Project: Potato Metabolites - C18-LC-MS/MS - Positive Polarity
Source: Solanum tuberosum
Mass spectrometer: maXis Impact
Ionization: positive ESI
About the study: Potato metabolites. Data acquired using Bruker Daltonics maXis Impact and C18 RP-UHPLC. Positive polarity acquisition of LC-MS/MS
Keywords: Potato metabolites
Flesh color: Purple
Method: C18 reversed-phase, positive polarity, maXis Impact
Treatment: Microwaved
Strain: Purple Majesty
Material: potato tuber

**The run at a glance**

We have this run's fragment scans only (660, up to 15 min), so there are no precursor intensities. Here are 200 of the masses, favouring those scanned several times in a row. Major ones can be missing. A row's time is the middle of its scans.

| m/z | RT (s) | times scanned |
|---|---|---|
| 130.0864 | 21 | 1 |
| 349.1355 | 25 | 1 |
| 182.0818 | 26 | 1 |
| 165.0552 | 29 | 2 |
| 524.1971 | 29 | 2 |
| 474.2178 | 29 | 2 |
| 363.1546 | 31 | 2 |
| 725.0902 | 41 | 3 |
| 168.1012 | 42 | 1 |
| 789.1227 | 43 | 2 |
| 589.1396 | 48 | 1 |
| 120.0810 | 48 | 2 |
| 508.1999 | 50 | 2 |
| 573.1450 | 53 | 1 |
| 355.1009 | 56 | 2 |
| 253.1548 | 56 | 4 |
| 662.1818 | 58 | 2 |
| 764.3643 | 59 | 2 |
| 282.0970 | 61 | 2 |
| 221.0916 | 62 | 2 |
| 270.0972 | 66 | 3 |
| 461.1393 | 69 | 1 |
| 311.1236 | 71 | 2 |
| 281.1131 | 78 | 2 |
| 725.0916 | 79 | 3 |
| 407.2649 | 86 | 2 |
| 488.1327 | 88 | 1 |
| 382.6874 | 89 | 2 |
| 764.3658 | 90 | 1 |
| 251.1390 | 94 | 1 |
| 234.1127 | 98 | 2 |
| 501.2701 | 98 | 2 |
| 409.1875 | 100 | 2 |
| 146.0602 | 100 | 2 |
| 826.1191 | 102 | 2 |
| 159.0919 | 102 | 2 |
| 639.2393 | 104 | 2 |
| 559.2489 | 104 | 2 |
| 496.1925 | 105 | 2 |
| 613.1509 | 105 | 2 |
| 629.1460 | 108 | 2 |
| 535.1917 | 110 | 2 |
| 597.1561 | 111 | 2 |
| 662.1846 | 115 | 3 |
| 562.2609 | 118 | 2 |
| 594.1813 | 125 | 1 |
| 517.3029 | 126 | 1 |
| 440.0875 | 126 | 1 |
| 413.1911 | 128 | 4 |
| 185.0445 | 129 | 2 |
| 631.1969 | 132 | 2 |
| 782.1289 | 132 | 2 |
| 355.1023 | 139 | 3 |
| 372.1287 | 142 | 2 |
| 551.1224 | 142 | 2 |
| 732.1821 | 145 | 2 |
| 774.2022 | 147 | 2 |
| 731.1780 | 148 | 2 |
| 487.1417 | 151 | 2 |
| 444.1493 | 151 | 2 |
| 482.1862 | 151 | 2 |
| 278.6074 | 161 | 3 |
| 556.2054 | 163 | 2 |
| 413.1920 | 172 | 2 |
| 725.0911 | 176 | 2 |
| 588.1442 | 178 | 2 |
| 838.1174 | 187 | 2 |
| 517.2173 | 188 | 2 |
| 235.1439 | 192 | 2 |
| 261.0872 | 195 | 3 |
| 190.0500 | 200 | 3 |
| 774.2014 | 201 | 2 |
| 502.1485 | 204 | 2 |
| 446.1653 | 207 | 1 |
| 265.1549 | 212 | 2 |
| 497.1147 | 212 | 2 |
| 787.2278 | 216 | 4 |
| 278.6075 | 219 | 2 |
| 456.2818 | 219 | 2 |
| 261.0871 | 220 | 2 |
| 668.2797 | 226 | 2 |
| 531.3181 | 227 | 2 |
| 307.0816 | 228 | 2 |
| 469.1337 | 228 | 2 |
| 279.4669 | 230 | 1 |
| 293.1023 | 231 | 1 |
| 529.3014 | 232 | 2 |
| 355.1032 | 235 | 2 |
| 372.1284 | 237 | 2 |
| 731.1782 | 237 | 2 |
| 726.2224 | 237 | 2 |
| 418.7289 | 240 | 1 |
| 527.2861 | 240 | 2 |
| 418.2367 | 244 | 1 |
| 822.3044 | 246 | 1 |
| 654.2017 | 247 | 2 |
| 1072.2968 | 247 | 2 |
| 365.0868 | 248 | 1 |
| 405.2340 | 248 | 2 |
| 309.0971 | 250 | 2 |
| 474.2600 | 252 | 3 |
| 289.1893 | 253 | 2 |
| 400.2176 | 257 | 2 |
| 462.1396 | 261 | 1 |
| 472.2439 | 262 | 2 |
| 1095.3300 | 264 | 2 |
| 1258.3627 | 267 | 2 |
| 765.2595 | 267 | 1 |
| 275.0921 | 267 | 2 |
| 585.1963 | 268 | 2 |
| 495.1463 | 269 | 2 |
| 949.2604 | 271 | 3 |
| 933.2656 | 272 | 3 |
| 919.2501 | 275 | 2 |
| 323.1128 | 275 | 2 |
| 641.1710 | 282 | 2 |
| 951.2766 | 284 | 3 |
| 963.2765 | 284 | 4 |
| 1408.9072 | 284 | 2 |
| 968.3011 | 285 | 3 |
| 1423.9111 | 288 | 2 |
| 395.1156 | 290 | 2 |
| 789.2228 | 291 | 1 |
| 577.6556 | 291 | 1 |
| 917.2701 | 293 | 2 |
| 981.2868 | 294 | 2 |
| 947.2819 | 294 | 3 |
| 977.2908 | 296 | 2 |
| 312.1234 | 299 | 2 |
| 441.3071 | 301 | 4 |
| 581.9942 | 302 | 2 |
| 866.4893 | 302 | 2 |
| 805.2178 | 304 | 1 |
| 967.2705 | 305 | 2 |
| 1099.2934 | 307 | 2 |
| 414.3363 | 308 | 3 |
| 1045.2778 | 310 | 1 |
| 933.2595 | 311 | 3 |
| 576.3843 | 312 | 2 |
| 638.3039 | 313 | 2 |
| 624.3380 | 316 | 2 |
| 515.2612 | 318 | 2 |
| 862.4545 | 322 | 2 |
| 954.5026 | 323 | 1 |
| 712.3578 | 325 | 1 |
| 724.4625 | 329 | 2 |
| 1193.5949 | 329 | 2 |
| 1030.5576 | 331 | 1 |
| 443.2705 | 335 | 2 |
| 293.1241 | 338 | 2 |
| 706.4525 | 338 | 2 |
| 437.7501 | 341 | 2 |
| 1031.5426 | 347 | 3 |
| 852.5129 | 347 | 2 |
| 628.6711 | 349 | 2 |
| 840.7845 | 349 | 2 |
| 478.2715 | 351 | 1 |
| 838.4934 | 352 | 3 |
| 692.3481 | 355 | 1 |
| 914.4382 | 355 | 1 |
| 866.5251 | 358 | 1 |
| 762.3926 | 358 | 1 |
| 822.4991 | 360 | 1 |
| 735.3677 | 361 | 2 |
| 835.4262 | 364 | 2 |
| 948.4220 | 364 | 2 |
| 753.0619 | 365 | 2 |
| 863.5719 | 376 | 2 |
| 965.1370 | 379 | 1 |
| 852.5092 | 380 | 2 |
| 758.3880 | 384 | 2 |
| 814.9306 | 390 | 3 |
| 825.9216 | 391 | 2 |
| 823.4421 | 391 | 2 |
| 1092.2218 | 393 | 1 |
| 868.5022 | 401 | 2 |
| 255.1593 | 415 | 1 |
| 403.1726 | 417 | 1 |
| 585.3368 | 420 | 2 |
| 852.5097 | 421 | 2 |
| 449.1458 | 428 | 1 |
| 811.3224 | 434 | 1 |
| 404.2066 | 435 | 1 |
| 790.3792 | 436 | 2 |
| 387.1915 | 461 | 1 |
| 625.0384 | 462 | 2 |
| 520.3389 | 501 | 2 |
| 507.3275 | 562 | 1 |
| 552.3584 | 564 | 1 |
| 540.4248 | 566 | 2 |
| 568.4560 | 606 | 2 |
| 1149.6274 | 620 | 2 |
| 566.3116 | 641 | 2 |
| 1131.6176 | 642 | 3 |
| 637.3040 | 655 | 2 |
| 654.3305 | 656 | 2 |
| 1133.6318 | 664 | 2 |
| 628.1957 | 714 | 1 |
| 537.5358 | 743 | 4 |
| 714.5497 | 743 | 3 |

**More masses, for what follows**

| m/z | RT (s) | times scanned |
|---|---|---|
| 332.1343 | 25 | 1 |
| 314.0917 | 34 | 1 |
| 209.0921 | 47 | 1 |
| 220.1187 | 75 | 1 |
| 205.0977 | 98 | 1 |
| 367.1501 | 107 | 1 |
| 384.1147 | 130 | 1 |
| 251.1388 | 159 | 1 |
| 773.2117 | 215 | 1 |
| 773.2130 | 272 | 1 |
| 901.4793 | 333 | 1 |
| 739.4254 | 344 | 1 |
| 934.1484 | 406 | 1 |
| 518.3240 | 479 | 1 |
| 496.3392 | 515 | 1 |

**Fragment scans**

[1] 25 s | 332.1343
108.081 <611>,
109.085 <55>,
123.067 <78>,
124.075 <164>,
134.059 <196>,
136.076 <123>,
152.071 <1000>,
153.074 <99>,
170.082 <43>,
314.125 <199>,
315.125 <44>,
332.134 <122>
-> Mass differences fit H2O to 314.125, C6H12O6 to 152.071. Tentatively Pyridoxine + O-Hex, Cc1ncc(COC2OC(CO)C(O)C(O)C2O)c(CO)c1O or a related isomer (C14H21NO8, [M+H]+). (p = 0.67). Class: Pyridines and derivatives.
Structure candidates for C14H21NO8 [M+H]+, most likely first:
  Pyridoxine + O-Hex, Cc1ncc(COC2OC(CO)C(O)C(O)C2O)c(CO)c1O: 24%
  Cc1ncc(COCC2OC(O)C(O)C(O)C2O)c(CO)c1O: 6%
  Cc1ncc(COC2(CO)OC(CO)C(O)C2O)c(CO)c1O: 4%
  something else: 66%

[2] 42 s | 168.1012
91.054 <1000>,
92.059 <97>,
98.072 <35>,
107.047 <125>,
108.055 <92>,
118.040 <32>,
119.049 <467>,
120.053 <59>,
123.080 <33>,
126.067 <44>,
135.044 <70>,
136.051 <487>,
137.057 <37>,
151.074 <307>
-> C9H13NO2, [M+H]+: 3-methoxytyramine or an isomer (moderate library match). COc1cc(CCN)ccc1O. Compound class: Benzenoids / Phenols.

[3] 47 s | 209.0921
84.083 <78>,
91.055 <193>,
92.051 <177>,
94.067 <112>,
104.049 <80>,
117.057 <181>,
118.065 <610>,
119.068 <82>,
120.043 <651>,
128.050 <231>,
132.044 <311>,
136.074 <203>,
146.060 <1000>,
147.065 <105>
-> Kynurenine, C10H12N2O3, [M+H]+, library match (level 2). SMILES Nc1ccccc1C(=O)CC(N)C(=O)O. (Organooxygen compounds)

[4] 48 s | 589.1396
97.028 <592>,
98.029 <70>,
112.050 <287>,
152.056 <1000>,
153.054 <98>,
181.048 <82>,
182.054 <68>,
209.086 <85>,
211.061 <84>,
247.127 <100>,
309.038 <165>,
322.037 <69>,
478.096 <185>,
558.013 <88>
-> Tentatively Nc1ccn(C2OC(COP(=O)(O)OC3C(CO)OC(n4cnc5c(=O)[nH]c(N)nc54)C3O)C(O)C2O)c(=O)n1 or a related isomer (C19H25N8O12P, [M+H]+). (p = 0.52).
Structure candidates for C19H25N8O12P [M+H]+, most likely first:
  Nc1ccn(C2OC(COP(=O)(O)OC3C(CO)OC(n4cnc5c(=O)[nH]c(N)nc54)C3O)C(O)C2O)c(=O)n1: 14%
  N=c1ccn(C2OC(CO)C(O)C2OP(=O)(O)OCC2OC(n3cnc4c(O)nc(=N)[nH]c43)C(O)C2O)c(O)n1: 12%
  Nc1ccn(C2OC(CO)C(OP(=O)(O)OCC3OC(n4cnc5c(=O)[nH]c(N)nc54)C(O)C3O)C2O)c(=O)n1: 6%
  something else: 68%

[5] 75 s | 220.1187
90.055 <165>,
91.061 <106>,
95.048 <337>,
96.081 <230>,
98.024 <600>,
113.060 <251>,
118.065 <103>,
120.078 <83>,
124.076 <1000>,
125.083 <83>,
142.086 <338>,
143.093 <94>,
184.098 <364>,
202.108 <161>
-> pantothenic acid, CC(C)(CO)C(O)C(=O)NCCC(=O)O; C9H17NO5, [M+H]+. No standard was run. (p = 0.90). Class: Organooxygen compounds.
Structure candidates for C9H17NO5 [M+H]+, most likely first:
  pantothenic acid, CC(C)(CO)C(O)C(=O)NCCC(=O)O: 90%
  something else: 10%

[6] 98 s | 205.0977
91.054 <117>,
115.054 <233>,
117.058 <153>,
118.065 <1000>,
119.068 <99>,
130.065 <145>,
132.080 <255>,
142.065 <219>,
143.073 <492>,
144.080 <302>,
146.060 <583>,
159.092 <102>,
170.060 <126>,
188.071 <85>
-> Tryptophan, C11H12N2O2, [M+H]+, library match (level 2). SMILES C(c1c[nH]c2ccccc12)C(N)C(=O)O. (Organoheterocyclic compounds / Indoles and derivatives)

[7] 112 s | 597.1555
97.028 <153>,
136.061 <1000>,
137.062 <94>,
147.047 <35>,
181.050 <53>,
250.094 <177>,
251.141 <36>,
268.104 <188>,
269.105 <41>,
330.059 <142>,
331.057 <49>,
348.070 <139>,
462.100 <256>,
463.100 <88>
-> Tentatively Nc1ncnc2c1ncn2C1OC(COP(=O)(O)OC2C(CO)OC(n3cnc4c(N)ncnc43)C2O)C(O)C1O or a related isomer (C20H25N10O10P, [M+H]+). (p = 0.53). Class: Purine nucleotides.
Structure candidates for C20H25N10O10P [M+H]+, most likely first:
  Nc1ncnc2c1ncn2C1OC(COP(=O)(O)OC2C(CO)OC(n3cnc4c(N)ncnc43)C2O)C(O)C1O: 28%
  Nc1ncnc2c1ncn2C1OC(COP(=O)(O)OC2C(O)C(CO)OC2n2cnc3c(N)ncnc32)C(O)C1O: 18%
  Nc1ncnc2c1ncn2C1OC(COP(=O)(O)OCC2OC(n3cnc4c(N)ncnc43)C(O)C2O)C(O)C1O: 3%
  Nc1ncnc2c1ncn2C1OC(CO)C(OP(=O)(O)OC2C(CO)OC(n3cnc4c(N)ncnc43)C2O)C1O: 3%
  something else: 48%

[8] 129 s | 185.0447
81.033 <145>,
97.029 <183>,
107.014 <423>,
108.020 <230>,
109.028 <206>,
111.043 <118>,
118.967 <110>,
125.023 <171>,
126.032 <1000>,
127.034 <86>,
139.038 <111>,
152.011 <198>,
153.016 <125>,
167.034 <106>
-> Mass differences fit H2O to 167.034, CH2O2 to 139.038, C2H4O2 to 125.023. Tentatively 4-O-methylgallic acid, COc1c(O)cc(C(=O)O)cc1O or a related isomer (C8H8O5, [M+H]+). (p = 0.55) Class: Benzene and substituted derivatives.

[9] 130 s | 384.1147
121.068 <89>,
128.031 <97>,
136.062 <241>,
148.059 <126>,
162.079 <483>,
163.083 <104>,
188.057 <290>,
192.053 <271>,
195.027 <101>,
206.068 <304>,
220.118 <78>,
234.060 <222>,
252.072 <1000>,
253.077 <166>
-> C14H17N5O8, [M+H]+: S-N6-succinyladenosine or an isomer (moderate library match). O=C(O)CC(Nc1ncnc2c1ncn2C1OC(CO)C(O)C1O)C(=O)O. Belongs to Nucleosides, nucleotides, and analogues > Purine nucleosides.

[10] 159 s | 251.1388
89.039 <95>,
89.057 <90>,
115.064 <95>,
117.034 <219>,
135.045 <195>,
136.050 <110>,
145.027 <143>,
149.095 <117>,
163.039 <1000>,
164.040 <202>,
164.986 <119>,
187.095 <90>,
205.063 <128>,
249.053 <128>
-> Tentatively Caffeoyl putrescin, NCCCCNC(=O)C=Cc1ccc(O)c(O)c1 or a related isomer (C13H18N2O3, [M+H]+). (p = 0.64).
Structure candidates for C13H18N2O3 [M+H]+, most likely first:
  Caffeoyl putrescin, NCCCCNC(=O)C=Cc1ccc(O)c(O)c1: 45%
  something else: 55%

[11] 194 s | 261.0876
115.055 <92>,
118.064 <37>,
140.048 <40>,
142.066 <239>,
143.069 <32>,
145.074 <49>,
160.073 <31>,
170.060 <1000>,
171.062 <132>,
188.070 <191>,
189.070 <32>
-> [M+H]+ of C13H12N2O4; best candidate, uncertain: O=C(O)C1Cc2c([nH]c3ccccc23)C(C(=O)O)N1. (p = 0.58).
Structure candidates for C13H12N2O4 [M+H]+, most likely first:
  O=C(O)C1Cc2c([nH]c3ccccc23)C(C(=O)O)N1: 58%
  something else: 42%

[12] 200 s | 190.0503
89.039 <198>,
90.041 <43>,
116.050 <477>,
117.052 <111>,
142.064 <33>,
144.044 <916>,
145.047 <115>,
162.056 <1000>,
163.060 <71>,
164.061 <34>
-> Level 3: C10H7NO3 | [M+H]+ | Kynurenic acid or isomer | O=C(O)c1cc(O)c2ccccc2n1 Could also be 1-oxo-1,2-dihydroisoquinoline-3-carboxylic acid (O=C(O)c1cc2ccccc2c(=O)[nH]1). Compound class: Organoheterocyclic compounds / Quinolines and derivatives.

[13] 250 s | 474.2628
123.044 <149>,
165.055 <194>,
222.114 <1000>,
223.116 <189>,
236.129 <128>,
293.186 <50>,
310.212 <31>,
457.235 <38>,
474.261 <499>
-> Likely Di-dihydrocaffeoyl spermidine, O=C(CCc1ccc(O)c(O)c1)NCCCCNCCCNC(=O)CCc1ccc(O)c(O)c1 (C25H35N3O6, [M+H]+). (p = 0.80). Class: Phenols.
Structure candidates for C25H35N3O6 [M+H]+, most likely first:
  Di-dihydrocaffeoyl spermidine, O=C(CCc1ccc(O)c(O)c1)NCCCCNCCCNC(=O)CCc1ccc(O)c(O)c1: 80%
  NCCCCN(CCCNC(=O)CCc1ccc(O)c(O)c1)C(=O)CCc1ccc(O)c(O)c1: 6%
  NCCCNCCCCN(C(=O)CCc1ccc(O)c(O)c1)C(=O)CCc1ccc(O)c(O)c1: 3%
  NCCCN(CCCCNC(=O)CCc1ccc(O)c(O)c1)C(=O)CCc1ccc(O)c(O)c1: 3%
  something else: 8%

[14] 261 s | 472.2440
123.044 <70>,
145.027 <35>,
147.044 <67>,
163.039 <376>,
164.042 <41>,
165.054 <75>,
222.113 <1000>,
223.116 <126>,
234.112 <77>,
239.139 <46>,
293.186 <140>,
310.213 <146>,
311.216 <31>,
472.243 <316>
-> [M+H]+ of C25H33N3O6; best candidate, uncertain: O=C(C=Cc1ccc(O)c(O)c1)NCCCCNCCCNC(=O)CCc1ccc(O)c(O)c1. (p = 0.61). Class: Phenols.
Structure candidates for C25H33N3O6 [M+H]+, most likely first:
  O=C(C=Cc1ccc(O)c(O)c1)NCCCCNCCCNC(=O)CCc1ccc(O)c(O)c1: 61%
  something else: 39%

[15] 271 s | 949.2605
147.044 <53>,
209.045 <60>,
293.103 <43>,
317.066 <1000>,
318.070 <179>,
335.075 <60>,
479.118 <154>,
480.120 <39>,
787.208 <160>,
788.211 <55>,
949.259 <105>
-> Mass differences fit C6H10O5 to 787.208. Tentatively COc1cc(-c2[o+]c3cc(O)cc(OC4OC(CO)C(O)C(O)C4O)c3cc2OC2OC(COC3OC(C)C(OC(=O)C=Cc4ccc(O)c(O)c4)C(O)C3O)C(O)C(O)C2O)cc(O)c1O or a related isomer (C43H49O24, [M]+). (p = 0.53). Class: Flavonoids.
Structure candidates for C43H49O24 [M]+, most likely first:
  COc1cc(-c2[o+]c3cc(O)cc(OC4OC(CO)C(O)C(O)C4O)c3cc2OC2OC(COC3OC(C)C(OC(=O)C=Cc4ccc(O)c(O)c4)C(O)C3O)C(O)C(O)C2O)cc(O)c1O: 38%
  COc1cc(-c2[o+]c3cc(O)cc(OC4OC(CO)C(O)C(O)C4O)c3cc2OC2OC(COC3OC(C)C(O)C(O)C3O)C(O)C(OC(=O)C=Cc3ccc(O)c(O)c3)C2O)cc(O)c1O: 6%
  something else: 56%

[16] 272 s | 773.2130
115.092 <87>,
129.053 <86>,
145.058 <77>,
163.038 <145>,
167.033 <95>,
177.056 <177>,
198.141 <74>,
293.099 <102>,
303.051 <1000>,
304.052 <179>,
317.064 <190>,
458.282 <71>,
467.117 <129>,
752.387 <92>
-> Tentatively Peruvianoside III, CC1OC(OCC2OC(Oc3c(-c4ccc(O)c(O)c4)oc4cc(O)cc(O)c4c3=O)C(OC3OC(CO)C(O)C(O)C3O)C(O)C2O)C(O)C(O)C1O or a related isomer (C33H40O21, [M+H]+). (p = 0.51). Class: Flavonoids.
Structure candidates for C33H40O21 [M+H]+, most likely first:
  Peruvianoside III, CC1OC(OCC2OC(Oc3c(-c4ccc(O)c(O)c4)oc4cc(O)cc(O)c4c3=O)C(OC3OC(CO)C(O)C(O)C3O)C(O)C2O)C(O)C(O)C1O: 7%
  quercetin 3-rutinoside-7-galactoside, CC1OC(OCC2OC(Oc3c(-c4ccc(O)c(O)c4)oc4cc(OC5OC(CO)C(O)C(O)C5O)cc(O)c4c3=O)C(O)C(O)C2O)C(O)C(O)C1O: 3%
  Quercetin 3-(2G-rhamnosylgentiobioside), CC1OC(OC2C(Oc3c(-c4ccc(O)c(O)c4)oc4cc(O)cc(O)c4c3=O)OC(COC3OC(CO)C(O)C(O)C3O)C(O)C2O)C(O)C(O)C1O: 3%
  something else: 87%

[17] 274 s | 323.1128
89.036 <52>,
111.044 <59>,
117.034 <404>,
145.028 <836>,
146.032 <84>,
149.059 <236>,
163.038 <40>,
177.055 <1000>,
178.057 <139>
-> Mass differences fit C6H10O4 to 177.055. Tentatively COc1cc(C=CC(=O)OC2C(C)OC(O)C(O)C2O)ccc1O or a related isomer (C16H20O8, [M+H-H2O]+). (p = 0.52). Class: Cinnamic acids and derivatives.
Structure candidates for C16H20O8 [M+H-H2O]+, most likely first:
  COc1cc(C=CC(=O)OC2C(C)OC(O)C(O)C2O)ccc1O: 40%
  COc1cc(C=CC(=O)OC2C(O)C(C)OC(O)C2O)ccc1O: 6%
  COc1cc(C=CC(=O)OC2C(O)OC(C)C(O)C2O)ccc1O: 6%
  something else: 48%

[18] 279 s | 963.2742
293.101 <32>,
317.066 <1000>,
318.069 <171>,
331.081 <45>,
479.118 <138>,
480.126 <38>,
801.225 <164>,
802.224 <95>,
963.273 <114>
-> Mass differences fit C6H10O5 to 801.225. Tentatively COc1cc(C=CC(=O)OC2C(C)OC(OCC3OC(Oc4cc5c(OC6OC(CO)C(O)C(O)C6O)cc(O)cc5[o+]c4-c4cc(O)c(O)c(OC)c4)C(O)C(O)C3O)C(O)C2O)ccc1O or a related isomer (C44H51O24, [M]+). (p = 0.53). Class: Flavonoids.
Structure candidates for C44H51O24 [M]+, most likely first:
  COc1cc(C=CC(=O)OC2C(C)OC(OCC3OC(Oc4cc5c(OC6OC(CO)C(O)C(O)C6O)cc(O)cc5[o+]c4-c4cc(O)c(O)c(OC)c4)C(O)C(O)C3O)C(O)C2O)ccc1O: 33%
  COc1ccc(C=CC(=O)OC2C(C)OC(OCC3OC(Oc4cc5c(OC6OC(CO)C(O)C(O)C6O)cc(O)cc5[o+]c4-c4cc(O)c(O)c(OC)c4)C(O)C(O)C3O)C(O)C2O)cc1O: 4%
  COc1cc(C=CC(=O)OC2C(O)C(C)OC(OC3C(CO)OC(Oc4cc5c(OC6OC(CO)C(O)C(O)C6O)cc(O)cc5[o+]c4-c4cc(O)c(O)c(OC)c4)C(O)C3O)C2O)ccc1O: 4%
  something else: 59%

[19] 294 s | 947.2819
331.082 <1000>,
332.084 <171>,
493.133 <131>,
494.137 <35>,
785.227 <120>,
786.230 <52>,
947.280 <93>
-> Mass differences fit C6H10O5 to 785.227. Tentatively Malvidin-3-(p-coumaroyl)-rutinoside-5-glucoside, COc1cc(-c2[o+]c3cc(O)cc(OC4OC(CO)C(O)C(O)C4O)c3cc2OC2OC(COC3OC(C)C(OC(=O)C=Cc4ccc(O)cc4)C(O)C3O)C(O)C(O)C2O)cc(OC)c1O or a related isomer (C44H51O23, [M]+). (p = 0.52) Class: Flavonoids.

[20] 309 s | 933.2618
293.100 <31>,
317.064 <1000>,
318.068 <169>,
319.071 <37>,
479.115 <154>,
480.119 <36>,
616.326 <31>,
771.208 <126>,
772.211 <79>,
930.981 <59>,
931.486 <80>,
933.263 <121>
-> Putatively Petunidin-3-coumaroyl rutinoside-5-glucoside (C43H49O23, [M]+): COc1cc(-c2[o+]c3cc(O)cc(OC4OC(CO)C(O)C(O)C4O)c3cc2OC2OC(COC3OC(C)C(OC(=O)C=Cc4ccc(O)cc4)C(O)C3O)C(O)C(O)C2O)cc(O)c1O Isomers are not excluded. Compound class: Phenylpropanoids and polyketides / Flavonoids.

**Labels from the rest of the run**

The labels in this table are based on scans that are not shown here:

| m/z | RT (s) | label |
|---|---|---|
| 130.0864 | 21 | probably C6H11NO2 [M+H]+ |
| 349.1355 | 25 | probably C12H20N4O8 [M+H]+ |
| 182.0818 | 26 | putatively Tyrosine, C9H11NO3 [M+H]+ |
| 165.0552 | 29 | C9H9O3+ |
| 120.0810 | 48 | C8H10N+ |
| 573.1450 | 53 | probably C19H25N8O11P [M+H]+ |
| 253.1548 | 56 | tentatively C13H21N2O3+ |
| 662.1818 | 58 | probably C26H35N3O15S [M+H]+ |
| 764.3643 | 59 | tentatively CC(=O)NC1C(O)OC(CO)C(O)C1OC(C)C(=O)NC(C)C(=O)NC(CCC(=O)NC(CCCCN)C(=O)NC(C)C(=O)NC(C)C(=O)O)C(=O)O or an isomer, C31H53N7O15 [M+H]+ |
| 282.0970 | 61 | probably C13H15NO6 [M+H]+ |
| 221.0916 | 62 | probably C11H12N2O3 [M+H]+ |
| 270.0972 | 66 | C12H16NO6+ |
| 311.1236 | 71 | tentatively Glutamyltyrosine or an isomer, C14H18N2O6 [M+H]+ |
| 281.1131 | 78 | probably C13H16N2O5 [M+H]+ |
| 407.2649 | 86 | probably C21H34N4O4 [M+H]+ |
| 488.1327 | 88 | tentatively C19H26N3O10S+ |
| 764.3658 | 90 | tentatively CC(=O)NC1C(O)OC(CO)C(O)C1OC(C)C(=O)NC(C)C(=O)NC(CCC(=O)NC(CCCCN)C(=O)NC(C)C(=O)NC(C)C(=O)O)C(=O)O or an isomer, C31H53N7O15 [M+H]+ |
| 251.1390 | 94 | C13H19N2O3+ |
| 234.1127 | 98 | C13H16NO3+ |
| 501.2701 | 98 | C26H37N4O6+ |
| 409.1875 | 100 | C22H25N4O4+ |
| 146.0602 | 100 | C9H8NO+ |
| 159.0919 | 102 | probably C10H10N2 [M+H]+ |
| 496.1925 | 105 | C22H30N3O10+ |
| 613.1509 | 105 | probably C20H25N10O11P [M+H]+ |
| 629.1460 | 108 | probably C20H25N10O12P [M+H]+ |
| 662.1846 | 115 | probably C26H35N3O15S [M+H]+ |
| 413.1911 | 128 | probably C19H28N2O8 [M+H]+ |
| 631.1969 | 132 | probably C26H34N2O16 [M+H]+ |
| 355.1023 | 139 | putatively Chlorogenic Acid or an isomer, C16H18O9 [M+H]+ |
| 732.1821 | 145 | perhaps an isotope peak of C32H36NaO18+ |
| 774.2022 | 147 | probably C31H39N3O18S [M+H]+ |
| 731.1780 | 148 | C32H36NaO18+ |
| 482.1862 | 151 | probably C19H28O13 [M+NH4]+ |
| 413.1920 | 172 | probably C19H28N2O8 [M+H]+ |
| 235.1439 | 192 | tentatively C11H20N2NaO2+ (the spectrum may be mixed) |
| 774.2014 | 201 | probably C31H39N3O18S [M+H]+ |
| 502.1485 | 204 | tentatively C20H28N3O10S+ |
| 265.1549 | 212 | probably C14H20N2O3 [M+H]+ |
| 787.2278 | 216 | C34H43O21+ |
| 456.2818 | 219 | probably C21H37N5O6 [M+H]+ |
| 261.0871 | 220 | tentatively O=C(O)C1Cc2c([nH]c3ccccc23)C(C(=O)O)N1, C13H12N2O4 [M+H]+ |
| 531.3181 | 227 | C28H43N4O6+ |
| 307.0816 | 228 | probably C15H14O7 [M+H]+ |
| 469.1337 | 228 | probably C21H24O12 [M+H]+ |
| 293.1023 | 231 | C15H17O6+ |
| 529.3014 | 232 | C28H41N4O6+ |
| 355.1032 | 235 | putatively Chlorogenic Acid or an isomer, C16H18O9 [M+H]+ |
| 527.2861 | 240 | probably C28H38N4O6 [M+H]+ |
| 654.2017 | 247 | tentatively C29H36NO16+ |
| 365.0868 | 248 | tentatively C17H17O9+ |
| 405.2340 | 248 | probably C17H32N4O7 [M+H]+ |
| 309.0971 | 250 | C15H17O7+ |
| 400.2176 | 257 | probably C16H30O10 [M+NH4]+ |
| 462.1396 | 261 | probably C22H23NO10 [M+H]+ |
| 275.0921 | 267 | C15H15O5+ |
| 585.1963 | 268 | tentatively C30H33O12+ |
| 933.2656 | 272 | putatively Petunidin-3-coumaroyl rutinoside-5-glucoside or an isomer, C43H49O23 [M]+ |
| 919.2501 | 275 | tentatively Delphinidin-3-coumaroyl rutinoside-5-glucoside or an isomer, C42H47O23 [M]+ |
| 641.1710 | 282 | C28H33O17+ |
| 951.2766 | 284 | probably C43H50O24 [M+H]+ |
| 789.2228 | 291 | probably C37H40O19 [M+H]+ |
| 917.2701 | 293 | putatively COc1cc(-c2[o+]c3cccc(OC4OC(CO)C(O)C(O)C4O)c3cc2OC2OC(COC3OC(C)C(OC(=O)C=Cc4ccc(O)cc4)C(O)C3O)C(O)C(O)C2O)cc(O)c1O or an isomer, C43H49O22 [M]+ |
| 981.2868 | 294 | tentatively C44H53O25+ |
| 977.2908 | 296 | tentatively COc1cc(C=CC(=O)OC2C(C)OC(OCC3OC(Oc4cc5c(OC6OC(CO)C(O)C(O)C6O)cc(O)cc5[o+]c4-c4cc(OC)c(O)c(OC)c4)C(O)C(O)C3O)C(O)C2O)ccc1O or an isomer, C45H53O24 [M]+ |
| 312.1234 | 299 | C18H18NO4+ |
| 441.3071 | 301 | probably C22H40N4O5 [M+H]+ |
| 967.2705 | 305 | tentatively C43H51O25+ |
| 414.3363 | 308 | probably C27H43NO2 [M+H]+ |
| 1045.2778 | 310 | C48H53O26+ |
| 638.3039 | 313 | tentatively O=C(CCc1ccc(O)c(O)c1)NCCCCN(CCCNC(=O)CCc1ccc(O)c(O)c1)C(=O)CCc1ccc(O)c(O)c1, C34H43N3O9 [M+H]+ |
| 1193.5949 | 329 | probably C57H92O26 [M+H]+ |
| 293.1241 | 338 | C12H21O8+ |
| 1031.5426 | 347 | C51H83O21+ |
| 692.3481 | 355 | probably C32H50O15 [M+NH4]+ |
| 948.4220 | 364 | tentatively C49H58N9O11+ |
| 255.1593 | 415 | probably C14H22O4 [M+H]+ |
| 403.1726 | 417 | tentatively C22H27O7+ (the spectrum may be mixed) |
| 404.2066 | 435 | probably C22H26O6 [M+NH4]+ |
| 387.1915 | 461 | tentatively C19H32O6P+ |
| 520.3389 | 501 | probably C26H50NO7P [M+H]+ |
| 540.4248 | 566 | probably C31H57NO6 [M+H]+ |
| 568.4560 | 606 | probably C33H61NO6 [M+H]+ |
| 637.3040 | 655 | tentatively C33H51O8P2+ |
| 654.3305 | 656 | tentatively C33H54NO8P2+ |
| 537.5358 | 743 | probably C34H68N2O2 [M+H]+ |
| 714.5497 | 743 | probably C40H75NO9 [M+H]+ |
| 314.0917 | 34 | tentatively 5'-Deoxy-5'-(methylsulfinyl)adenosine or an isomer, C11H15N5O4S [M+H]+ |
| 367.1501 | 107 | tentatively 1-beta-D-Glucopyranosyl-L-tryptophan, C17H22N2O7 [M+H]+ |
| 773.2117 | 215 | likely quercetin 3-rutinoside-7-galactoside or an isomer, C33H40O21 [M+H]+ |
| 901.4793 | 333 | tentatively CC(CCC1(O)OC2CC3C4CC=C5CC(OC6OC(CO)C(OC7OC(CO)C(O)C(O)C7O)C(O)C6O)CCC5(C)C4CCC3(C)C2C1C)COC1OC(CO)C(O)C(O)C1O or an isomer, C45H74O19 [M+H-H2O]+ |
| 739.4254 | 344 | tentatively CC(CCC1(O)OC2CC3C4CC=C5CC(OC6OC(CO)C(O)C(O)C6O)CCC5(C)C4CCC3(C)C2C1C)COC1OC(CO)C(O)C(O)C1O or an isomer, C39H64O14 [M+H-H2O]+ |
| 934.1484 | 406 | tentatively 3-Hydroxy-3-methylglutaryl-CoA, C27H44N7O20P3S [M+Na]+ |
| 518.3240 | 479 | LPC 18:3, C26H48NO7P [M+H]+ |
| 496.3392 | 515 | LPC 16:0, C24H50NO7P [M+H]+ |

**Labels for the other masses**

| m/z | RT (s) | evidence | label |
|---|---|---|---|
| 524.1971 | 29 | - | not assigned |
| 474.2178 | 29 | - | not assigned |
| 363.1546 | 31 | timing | probably [2M+H]+ of the molecule that gives 182.0818 (putatively Tyrosine) |
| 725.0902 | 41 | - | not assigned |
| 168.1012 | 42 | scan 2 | tentatively 3-methoxytyramine or an isomer, C9H13NO2 [M+H]+ |
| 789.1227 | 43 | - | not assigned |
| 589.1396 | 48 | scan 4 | tentatively Nc1ccn(C2OC(COP(=O)(O)OC3C(CO)OC(n4cnc5c(=O)[nH]c(N)nc54)C3O)C(O)C2O)c(=O)n1 or an isomer, C19H25N8O12P [M+H]+ |
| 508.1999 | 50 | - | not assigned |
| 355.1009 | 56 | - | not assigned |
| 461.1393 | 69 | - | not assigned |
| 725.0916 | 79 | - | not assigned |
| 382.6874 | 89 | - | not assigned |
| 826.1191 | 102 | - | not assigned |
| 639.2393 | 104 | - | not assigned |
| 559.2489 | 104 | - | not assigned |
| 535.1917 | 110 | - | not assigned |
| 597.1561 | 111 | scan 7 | tentatively Nc1ncnc2c1ncn2C1OC(COP(=O)(O)OC2C(CO)OC(n3cnc4c(N)ncnc43)C2O)C(O)C1O or an isomer, C20H25N10O10P [M+H]+ |
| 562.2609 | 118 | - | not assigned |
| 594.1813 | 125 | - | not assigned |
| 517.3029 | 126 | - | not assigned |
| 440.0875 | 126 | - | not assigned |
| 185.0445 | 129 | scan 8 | tentatively 4-O-methylgallic acid or an isomer, C8H8O5 [M+H]+ |
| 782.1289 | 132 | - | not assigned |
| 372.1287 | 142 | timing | probably [M+NH4]+ of the molecule that gives 355.1023 (putatively Chlorogenic Acid or an isomer) |
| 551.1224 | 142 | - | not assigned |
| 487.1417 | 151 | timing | probably [M+Na]+ of the molecule that gives 482.1862 (C19H28O13) |
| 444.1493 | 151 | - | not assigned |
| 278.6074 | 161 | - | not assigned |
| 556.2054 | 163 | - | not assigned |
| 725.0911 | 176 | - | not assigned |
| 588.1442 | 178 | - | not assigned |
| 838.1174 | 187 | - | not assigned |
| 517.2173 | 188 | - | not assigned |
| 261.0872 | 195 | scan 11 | tentatively O=C(O)C1Cc2c([nH]c3ccccc23)C(C(=O)O)N1, C13H12N2O4 [M+H]+ |
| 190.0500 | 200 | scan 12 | tentatively Kynurenic acid or an isomer, C10H7NO3 [M+H]+ |
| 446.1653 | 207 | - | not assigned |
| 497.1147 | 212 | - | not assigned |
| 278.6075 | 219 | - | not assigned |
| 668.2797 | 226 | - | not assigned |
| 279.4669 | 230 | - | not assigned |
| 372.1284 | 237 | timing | probably [M+NH4]+ of the molecule that gives 355.1032 (putatively Chlorogenic Acid or an isomer) |
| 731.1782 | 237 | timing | probably [2M+Na]+ of the molecule that gives 355.1032 (putatively Chlorogenic Acid or an isomer) |
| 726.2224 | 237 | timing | probably [2M+NH4]+ of the molecule that gives 355.1032 (putatively Chlorogenic Acid or an isomer) |
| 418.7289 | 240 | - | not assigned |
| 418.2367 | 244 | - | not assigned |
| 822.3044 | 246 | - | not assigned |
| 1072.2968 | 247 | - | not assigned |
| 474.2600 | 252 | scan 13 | likely Di-dihydrocaffeoyl spermidine, C25H35N3O6 [M+H]+ |
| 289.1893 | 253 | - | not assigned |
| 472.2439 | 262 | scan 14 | tentatively O=C(C=Cc1ccc(O)c(O)c1)NCCCCNCCCNC(=O)CCc1ccc(O)c(O)c1, C25H33N3O6 [M+H]+ |
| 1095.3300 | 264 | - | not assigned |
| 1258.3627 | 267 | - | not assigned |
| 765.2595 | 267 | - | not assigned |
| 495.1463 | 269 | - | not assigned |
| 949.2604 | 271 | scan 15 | tentatively COc1cc(-c2[o+]c3cc(O)cc(OC4OC(CO)C(O)C(O)C4O)c3cc2OC2OC(COC3OC(C)C(OC(=O)C=Cc4ccc(O)c(O)c4)C(O)C3O)C(O)C(O)C2O)cc(O)c1O or an isomer, C43H49O24 [M]+ |
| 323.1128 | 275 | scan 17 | tentatively COc1cc(C=CC(=O)OC2C(C)OC(O)C(O)C2O)ccc1O or an isomer, C16H20O8 [M+H-H2O]+ |
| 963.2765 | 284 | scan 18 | tentatively COc1cc(C=CC(=O)OC2C(C)OC(OCC3OC(Oc4cc5c(OC6OC(CO)C(O)C(O)C6O)cc(O)cc5[o+]c4-c4cc(O)c(O)c(OC)c4)C(O)C(O)C3O)C(O)C2O)ccc1O or an isomer, C44H51O24 [M]+ |
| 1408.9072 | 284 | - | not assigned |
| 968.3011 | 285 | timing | probably [M+NH4]+ of the molecule that gives 951.2766 (C43H50O24) |
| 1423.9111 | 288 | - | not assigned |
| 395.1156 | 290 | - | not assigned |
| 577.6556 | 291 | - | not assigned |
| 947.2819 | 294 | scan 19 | tentatively Malvidin-3-(p-coumaroyl)-rutinoside-5-glucoside or an isomer, C44H51O23 [M]+ |
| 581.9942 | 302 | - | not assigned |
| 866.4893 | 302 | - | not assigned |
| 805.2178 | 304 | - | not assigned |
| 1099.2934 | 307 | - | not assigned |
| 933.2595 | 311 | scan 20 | putatively Petunidin-3-coumaroyl rutinoside-5-glucoside or an isomer, C43H49O23 [M]+ |
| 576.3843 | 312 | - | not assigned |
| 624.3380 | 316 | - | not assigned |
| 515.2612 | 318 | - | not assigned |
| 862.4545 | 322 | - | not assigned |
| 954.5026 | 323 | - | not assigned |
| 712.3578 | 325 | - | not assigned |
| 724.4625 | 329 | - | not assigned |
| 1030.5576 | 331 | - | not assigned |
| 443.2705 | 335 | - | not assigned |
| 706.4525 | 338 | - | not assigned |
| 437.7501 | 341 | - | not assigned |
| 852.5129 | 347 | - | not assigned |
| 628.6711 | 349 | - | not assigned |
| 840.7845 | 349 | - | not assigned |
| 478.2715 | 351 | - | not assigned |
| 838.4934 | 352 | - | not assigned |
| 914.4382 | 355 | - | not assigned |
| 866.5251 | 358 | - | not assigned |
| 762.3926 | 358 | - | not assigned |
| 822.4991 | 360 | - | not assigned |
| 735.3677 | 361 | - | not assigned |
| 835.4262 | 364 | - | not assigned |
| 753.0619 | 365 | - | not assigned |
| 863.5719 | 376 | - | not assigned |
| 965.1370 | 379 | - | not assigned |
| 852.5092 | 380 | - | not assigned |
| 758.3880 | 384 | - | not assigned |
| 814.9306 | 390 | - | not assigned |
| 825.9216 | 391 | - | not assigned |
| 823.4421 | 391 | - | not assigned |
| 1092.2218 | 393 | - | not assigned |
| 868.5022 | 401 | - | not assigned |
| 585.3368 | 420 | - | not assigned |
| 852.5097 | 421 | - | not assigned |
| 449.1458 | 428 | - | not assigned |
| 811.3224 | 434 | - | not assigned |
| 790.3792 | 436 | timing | probably [2M+NH4]+ of the molecule that gives 404.2066 (C22H26O6) |
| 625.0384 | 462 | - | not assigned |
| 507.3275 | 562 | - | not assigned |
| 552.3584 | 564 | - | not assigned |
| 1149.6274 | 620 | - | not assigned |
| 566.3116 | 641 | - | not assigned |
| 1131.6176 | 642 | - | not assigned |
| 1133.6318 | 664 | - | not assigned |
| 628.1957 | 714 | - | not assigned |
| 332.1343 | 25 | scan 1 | tentatively Pyridoxine + O-Hex or an isomer, C14H21NO8 [M+H]+ |
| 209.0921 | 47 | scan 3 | putatively Kynurenine, C10H12N2O3 [M+H]+ |
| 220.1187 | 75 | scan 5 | pantothenic acid, C9H17NO5 [M+H]+ |
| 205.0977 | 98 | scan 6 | putatively Tryptophan, C11H12N2O2 [M+H]+ |
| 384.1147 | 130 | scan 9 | tentatively S-N6-succinyladenosine or an isomer, C14H17N5O8 [M+H]+ |
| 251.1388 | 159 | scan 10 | tentatively Caffeoyl putrescin or an isomer, C13H18N2O3 [M+H]+ |
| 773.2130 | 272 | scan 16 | tentatively Peruvianoside III or an isomer, C33H40O21 [M+H]+ |

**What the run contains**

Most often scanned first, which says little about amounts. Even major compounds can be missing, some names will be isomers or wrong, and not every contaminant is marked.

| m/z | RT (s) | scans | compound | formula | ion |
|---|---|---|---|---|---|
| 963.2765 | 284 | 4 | tentatively COc1cc(C=CC(=O)OC2C(C)OC(OCC3OC(Oc4cc5c(OC6OC(CO)C(O)C(O)C6O)cc(O)cc5[o+]c4-c4cc(O)c(O)c(OC)c4)C(O)C(O)C3O)C(O)C2O)ccc1O or an isomer | C44H51O24 | [M]+ |
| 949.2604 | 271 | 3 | tentatively COc1cc(-c2[o+]c3cc(O)cc(OC4OC(CO)C(O)C(O)C4O)c3cc2OC2OC(COC3OC(C)C(OC(=O)C=Cc4ccc(O)c(O)c4)C(O)C3O)C(O)C(O)C2O)cc(O)c1O or an isomer | C43H49O24 | [M]+ |
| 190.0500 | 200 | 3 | tentatively Kynurenic acid or an isomer | C10H7NO3 | [M+H]+ |
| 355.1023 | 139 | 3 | putatively Chlorogenic Acid or an isomer | C16H18O9 | [M+H]+ |
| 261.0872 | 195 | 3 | tentatively O=C(O)C1Cc2c([nH]c3ccccc23)C(C(=O)O)N1 | C13H12N2O4 | [M+H]+ |
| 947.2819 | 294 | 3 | tentatively Malvidin-3-(p-coumaroyl)-rutinoside-5-glucoside or an isomer | C44H51O23 | [M]+ |
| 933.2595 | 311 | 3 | putatively Petunidin-3-coumaroyl rutinoside-5-glucoside or an isomer | C43H49O23 | [M]+ |
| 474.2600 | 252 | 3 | likely Di-dihydrocaffeoyl spermidine | C25H35N3O6 | [M+H]+ |
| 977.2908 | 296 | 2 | tentatively COc1cc(C=CC(=O)OC2C(C)OC(OCC3OC(Oc4cc5c(OC6OC(CO)C(O)C(O)C6O)cc(O)cc5[o+]c4-c4cc(OC)c(O)c(OC)c4)C(O)C(O)C3O)C(O)C2O)ccc1O or an isomer | C45H53O24 | [M]+ |
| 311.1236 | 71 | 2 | tentatively Glutamyltyrosine or an isomer | C14H18N2O6 | [M+H]+ |
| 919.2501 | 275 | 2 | tentatively Delphinidin-3-coumaroyl rutinoside-5-glucoside or an isomer | C42H47O23 | [M]+ |
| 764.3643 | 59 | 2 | tentatively CC(=O)NC1C(O)OC(CO)C(O)C1OC(C)C(=O)NC(C)C(=O)NC(CCC(=O)NC(CCCCN)C(=O)NC(C)C(=O)NC(C)C(=O)O)C(=O)O or an isomer | C31H53N7O15 | [M+H]+ |
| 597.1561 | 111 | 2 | tentatively Nc1ncnc2c1ncn2C1OC(COP(=O)(O)OC2C(CO)OC(n3cnc4c(N)ncnc43)C2O)C(O)C1O or an isomer | C20H25N10O10P | [M+H]+ |
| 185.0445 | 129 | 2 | tentatively 4-O-methylgallic acid or an isomer | C8H8O5 | [M+H]+ |
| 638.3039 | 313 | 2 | tentatively O=C(CCc1ccc(O)c(O)c1)NCCCCN(CCCNC(=O)CCc1ccc(O)c(O)c1)C(=O)CCc1ccc(O)c(O)c1 | C34H43N3O9 | [M+H]+ |
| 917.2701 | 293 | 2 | putatively COc1cc(-c2[o+]c3cccc(OC4OC(CO)C(O)C(O)C4O)c3cc2OC2OC(COC3OC(C)C(OC(=O)C=Cc4ccc(O)cc4)C(O)C3O)C(O)C(O)C2O)cc(O)c1O or an isomer | C43H49O22 | [M]+ |
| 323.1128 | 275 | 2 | tentatively COc1cc(C=CC(=O)OC2C(C)OC(O)C(O)C2O)ccc1O or an isomer | C16H20O8 | [M+H-H2O]+ |
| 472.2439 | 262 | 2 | tentatively O=C(C=Cc1ccc(O)c(O)c1)NCCCCNCCCNC(=O)CCc1ccc(O)c(O)c1 | C25H33N3O6 | [M+H]+ |
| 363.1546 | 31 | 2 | putatively Tyrosine | C9H11NO3 | probably [2M+H]+ |
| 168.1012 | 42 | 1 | tentatively 3-methoxytyramine or an isomer | C9H13NO2 | [M+H]+ |
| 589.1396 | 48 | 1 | tentatively Nc1ccn(C2OC(COP(=O)(O)OC3C(CO)OC(n4cnc5c(=O)[nH]c(N)nc54)C3O)C(O)C2O)c(=O)n1 or an isomer | C19H25N8O12P | [M+H]+ |
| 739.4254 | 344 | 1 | tentatively CC(CCC1(O)OC2CC3C4CC=C5CC(OC6OC(CO)C(O)C(O)C6O)CCC5(C)C4CCC3(C)C2C1C)COC1OC(CO)C(O)C(O)C1O or an isomer | C39H64O14 | [M+H-H2O]+ |
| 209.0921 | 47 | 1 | putatively Kynurenine | C10H12N2O3 | [M+H]+ |
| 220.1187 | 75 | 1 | pantothenic acid | C9H17NO5 | [M+H]+ |
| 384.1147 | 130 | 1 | tentatively S-N6-succinyladenosine or an isomer | C14H17N5O8 | [M+H]+ |
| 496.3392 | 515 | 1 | LPC 16:0 | C24H50NO7P | [M+H]+ |
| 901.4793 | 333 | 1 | tentatively CC(CCC1(O)OC2CC3C4CC=C5CC(OC6OC(CO)C(OC7OC(CO)C(O)C(O)C7O)C(O)C6O)CCC5(C)C4CCC3(C)C2C1C)COC1OC(CO)C(O)C(O)C1O or an isomer | C45H74O19 | [M+H-H2O]+ |
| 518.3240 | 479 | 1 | LPC 18:3 | C26H48NO7P | [M+H]+ |
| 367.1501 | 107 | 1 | tentatively 1-beta-D-Glucopyranosyl-L-tryptophan | C17H22N2O7 | [M+H]+ |
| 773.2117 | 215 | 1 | likely quercetin 3-rutinoside-7-galactoside or an isomer | C33H40O21 | [M+H]+ |
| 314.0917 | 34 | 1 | tentatively 5'-Deoxy-5'-(methylsulfinyl)adenosine or an isomer | C11H15N5O4S | [M+H]+ |
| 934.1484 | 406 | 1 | tentatively 3-Hydroxy-3-methylglutaryl-CoA | C27H44N7O20P3S | [M+Na]+ |
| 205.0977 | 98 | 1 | putatively Tryptophan | C11H12N2O2 | [M+H]+ |
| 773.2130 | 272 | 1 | tentatively Peruvianoside III or an isomer | C33H40O21 | [M+H]+ |
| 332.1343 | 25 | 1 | tentatively Pyridoxine + O-Hex or an isomer | C14H21NO8 | [M+H]+ |
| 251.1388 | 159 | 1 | tentatively Caffeoyl putrescin or an isomer | C13H18N2O3 | [M+H]+ |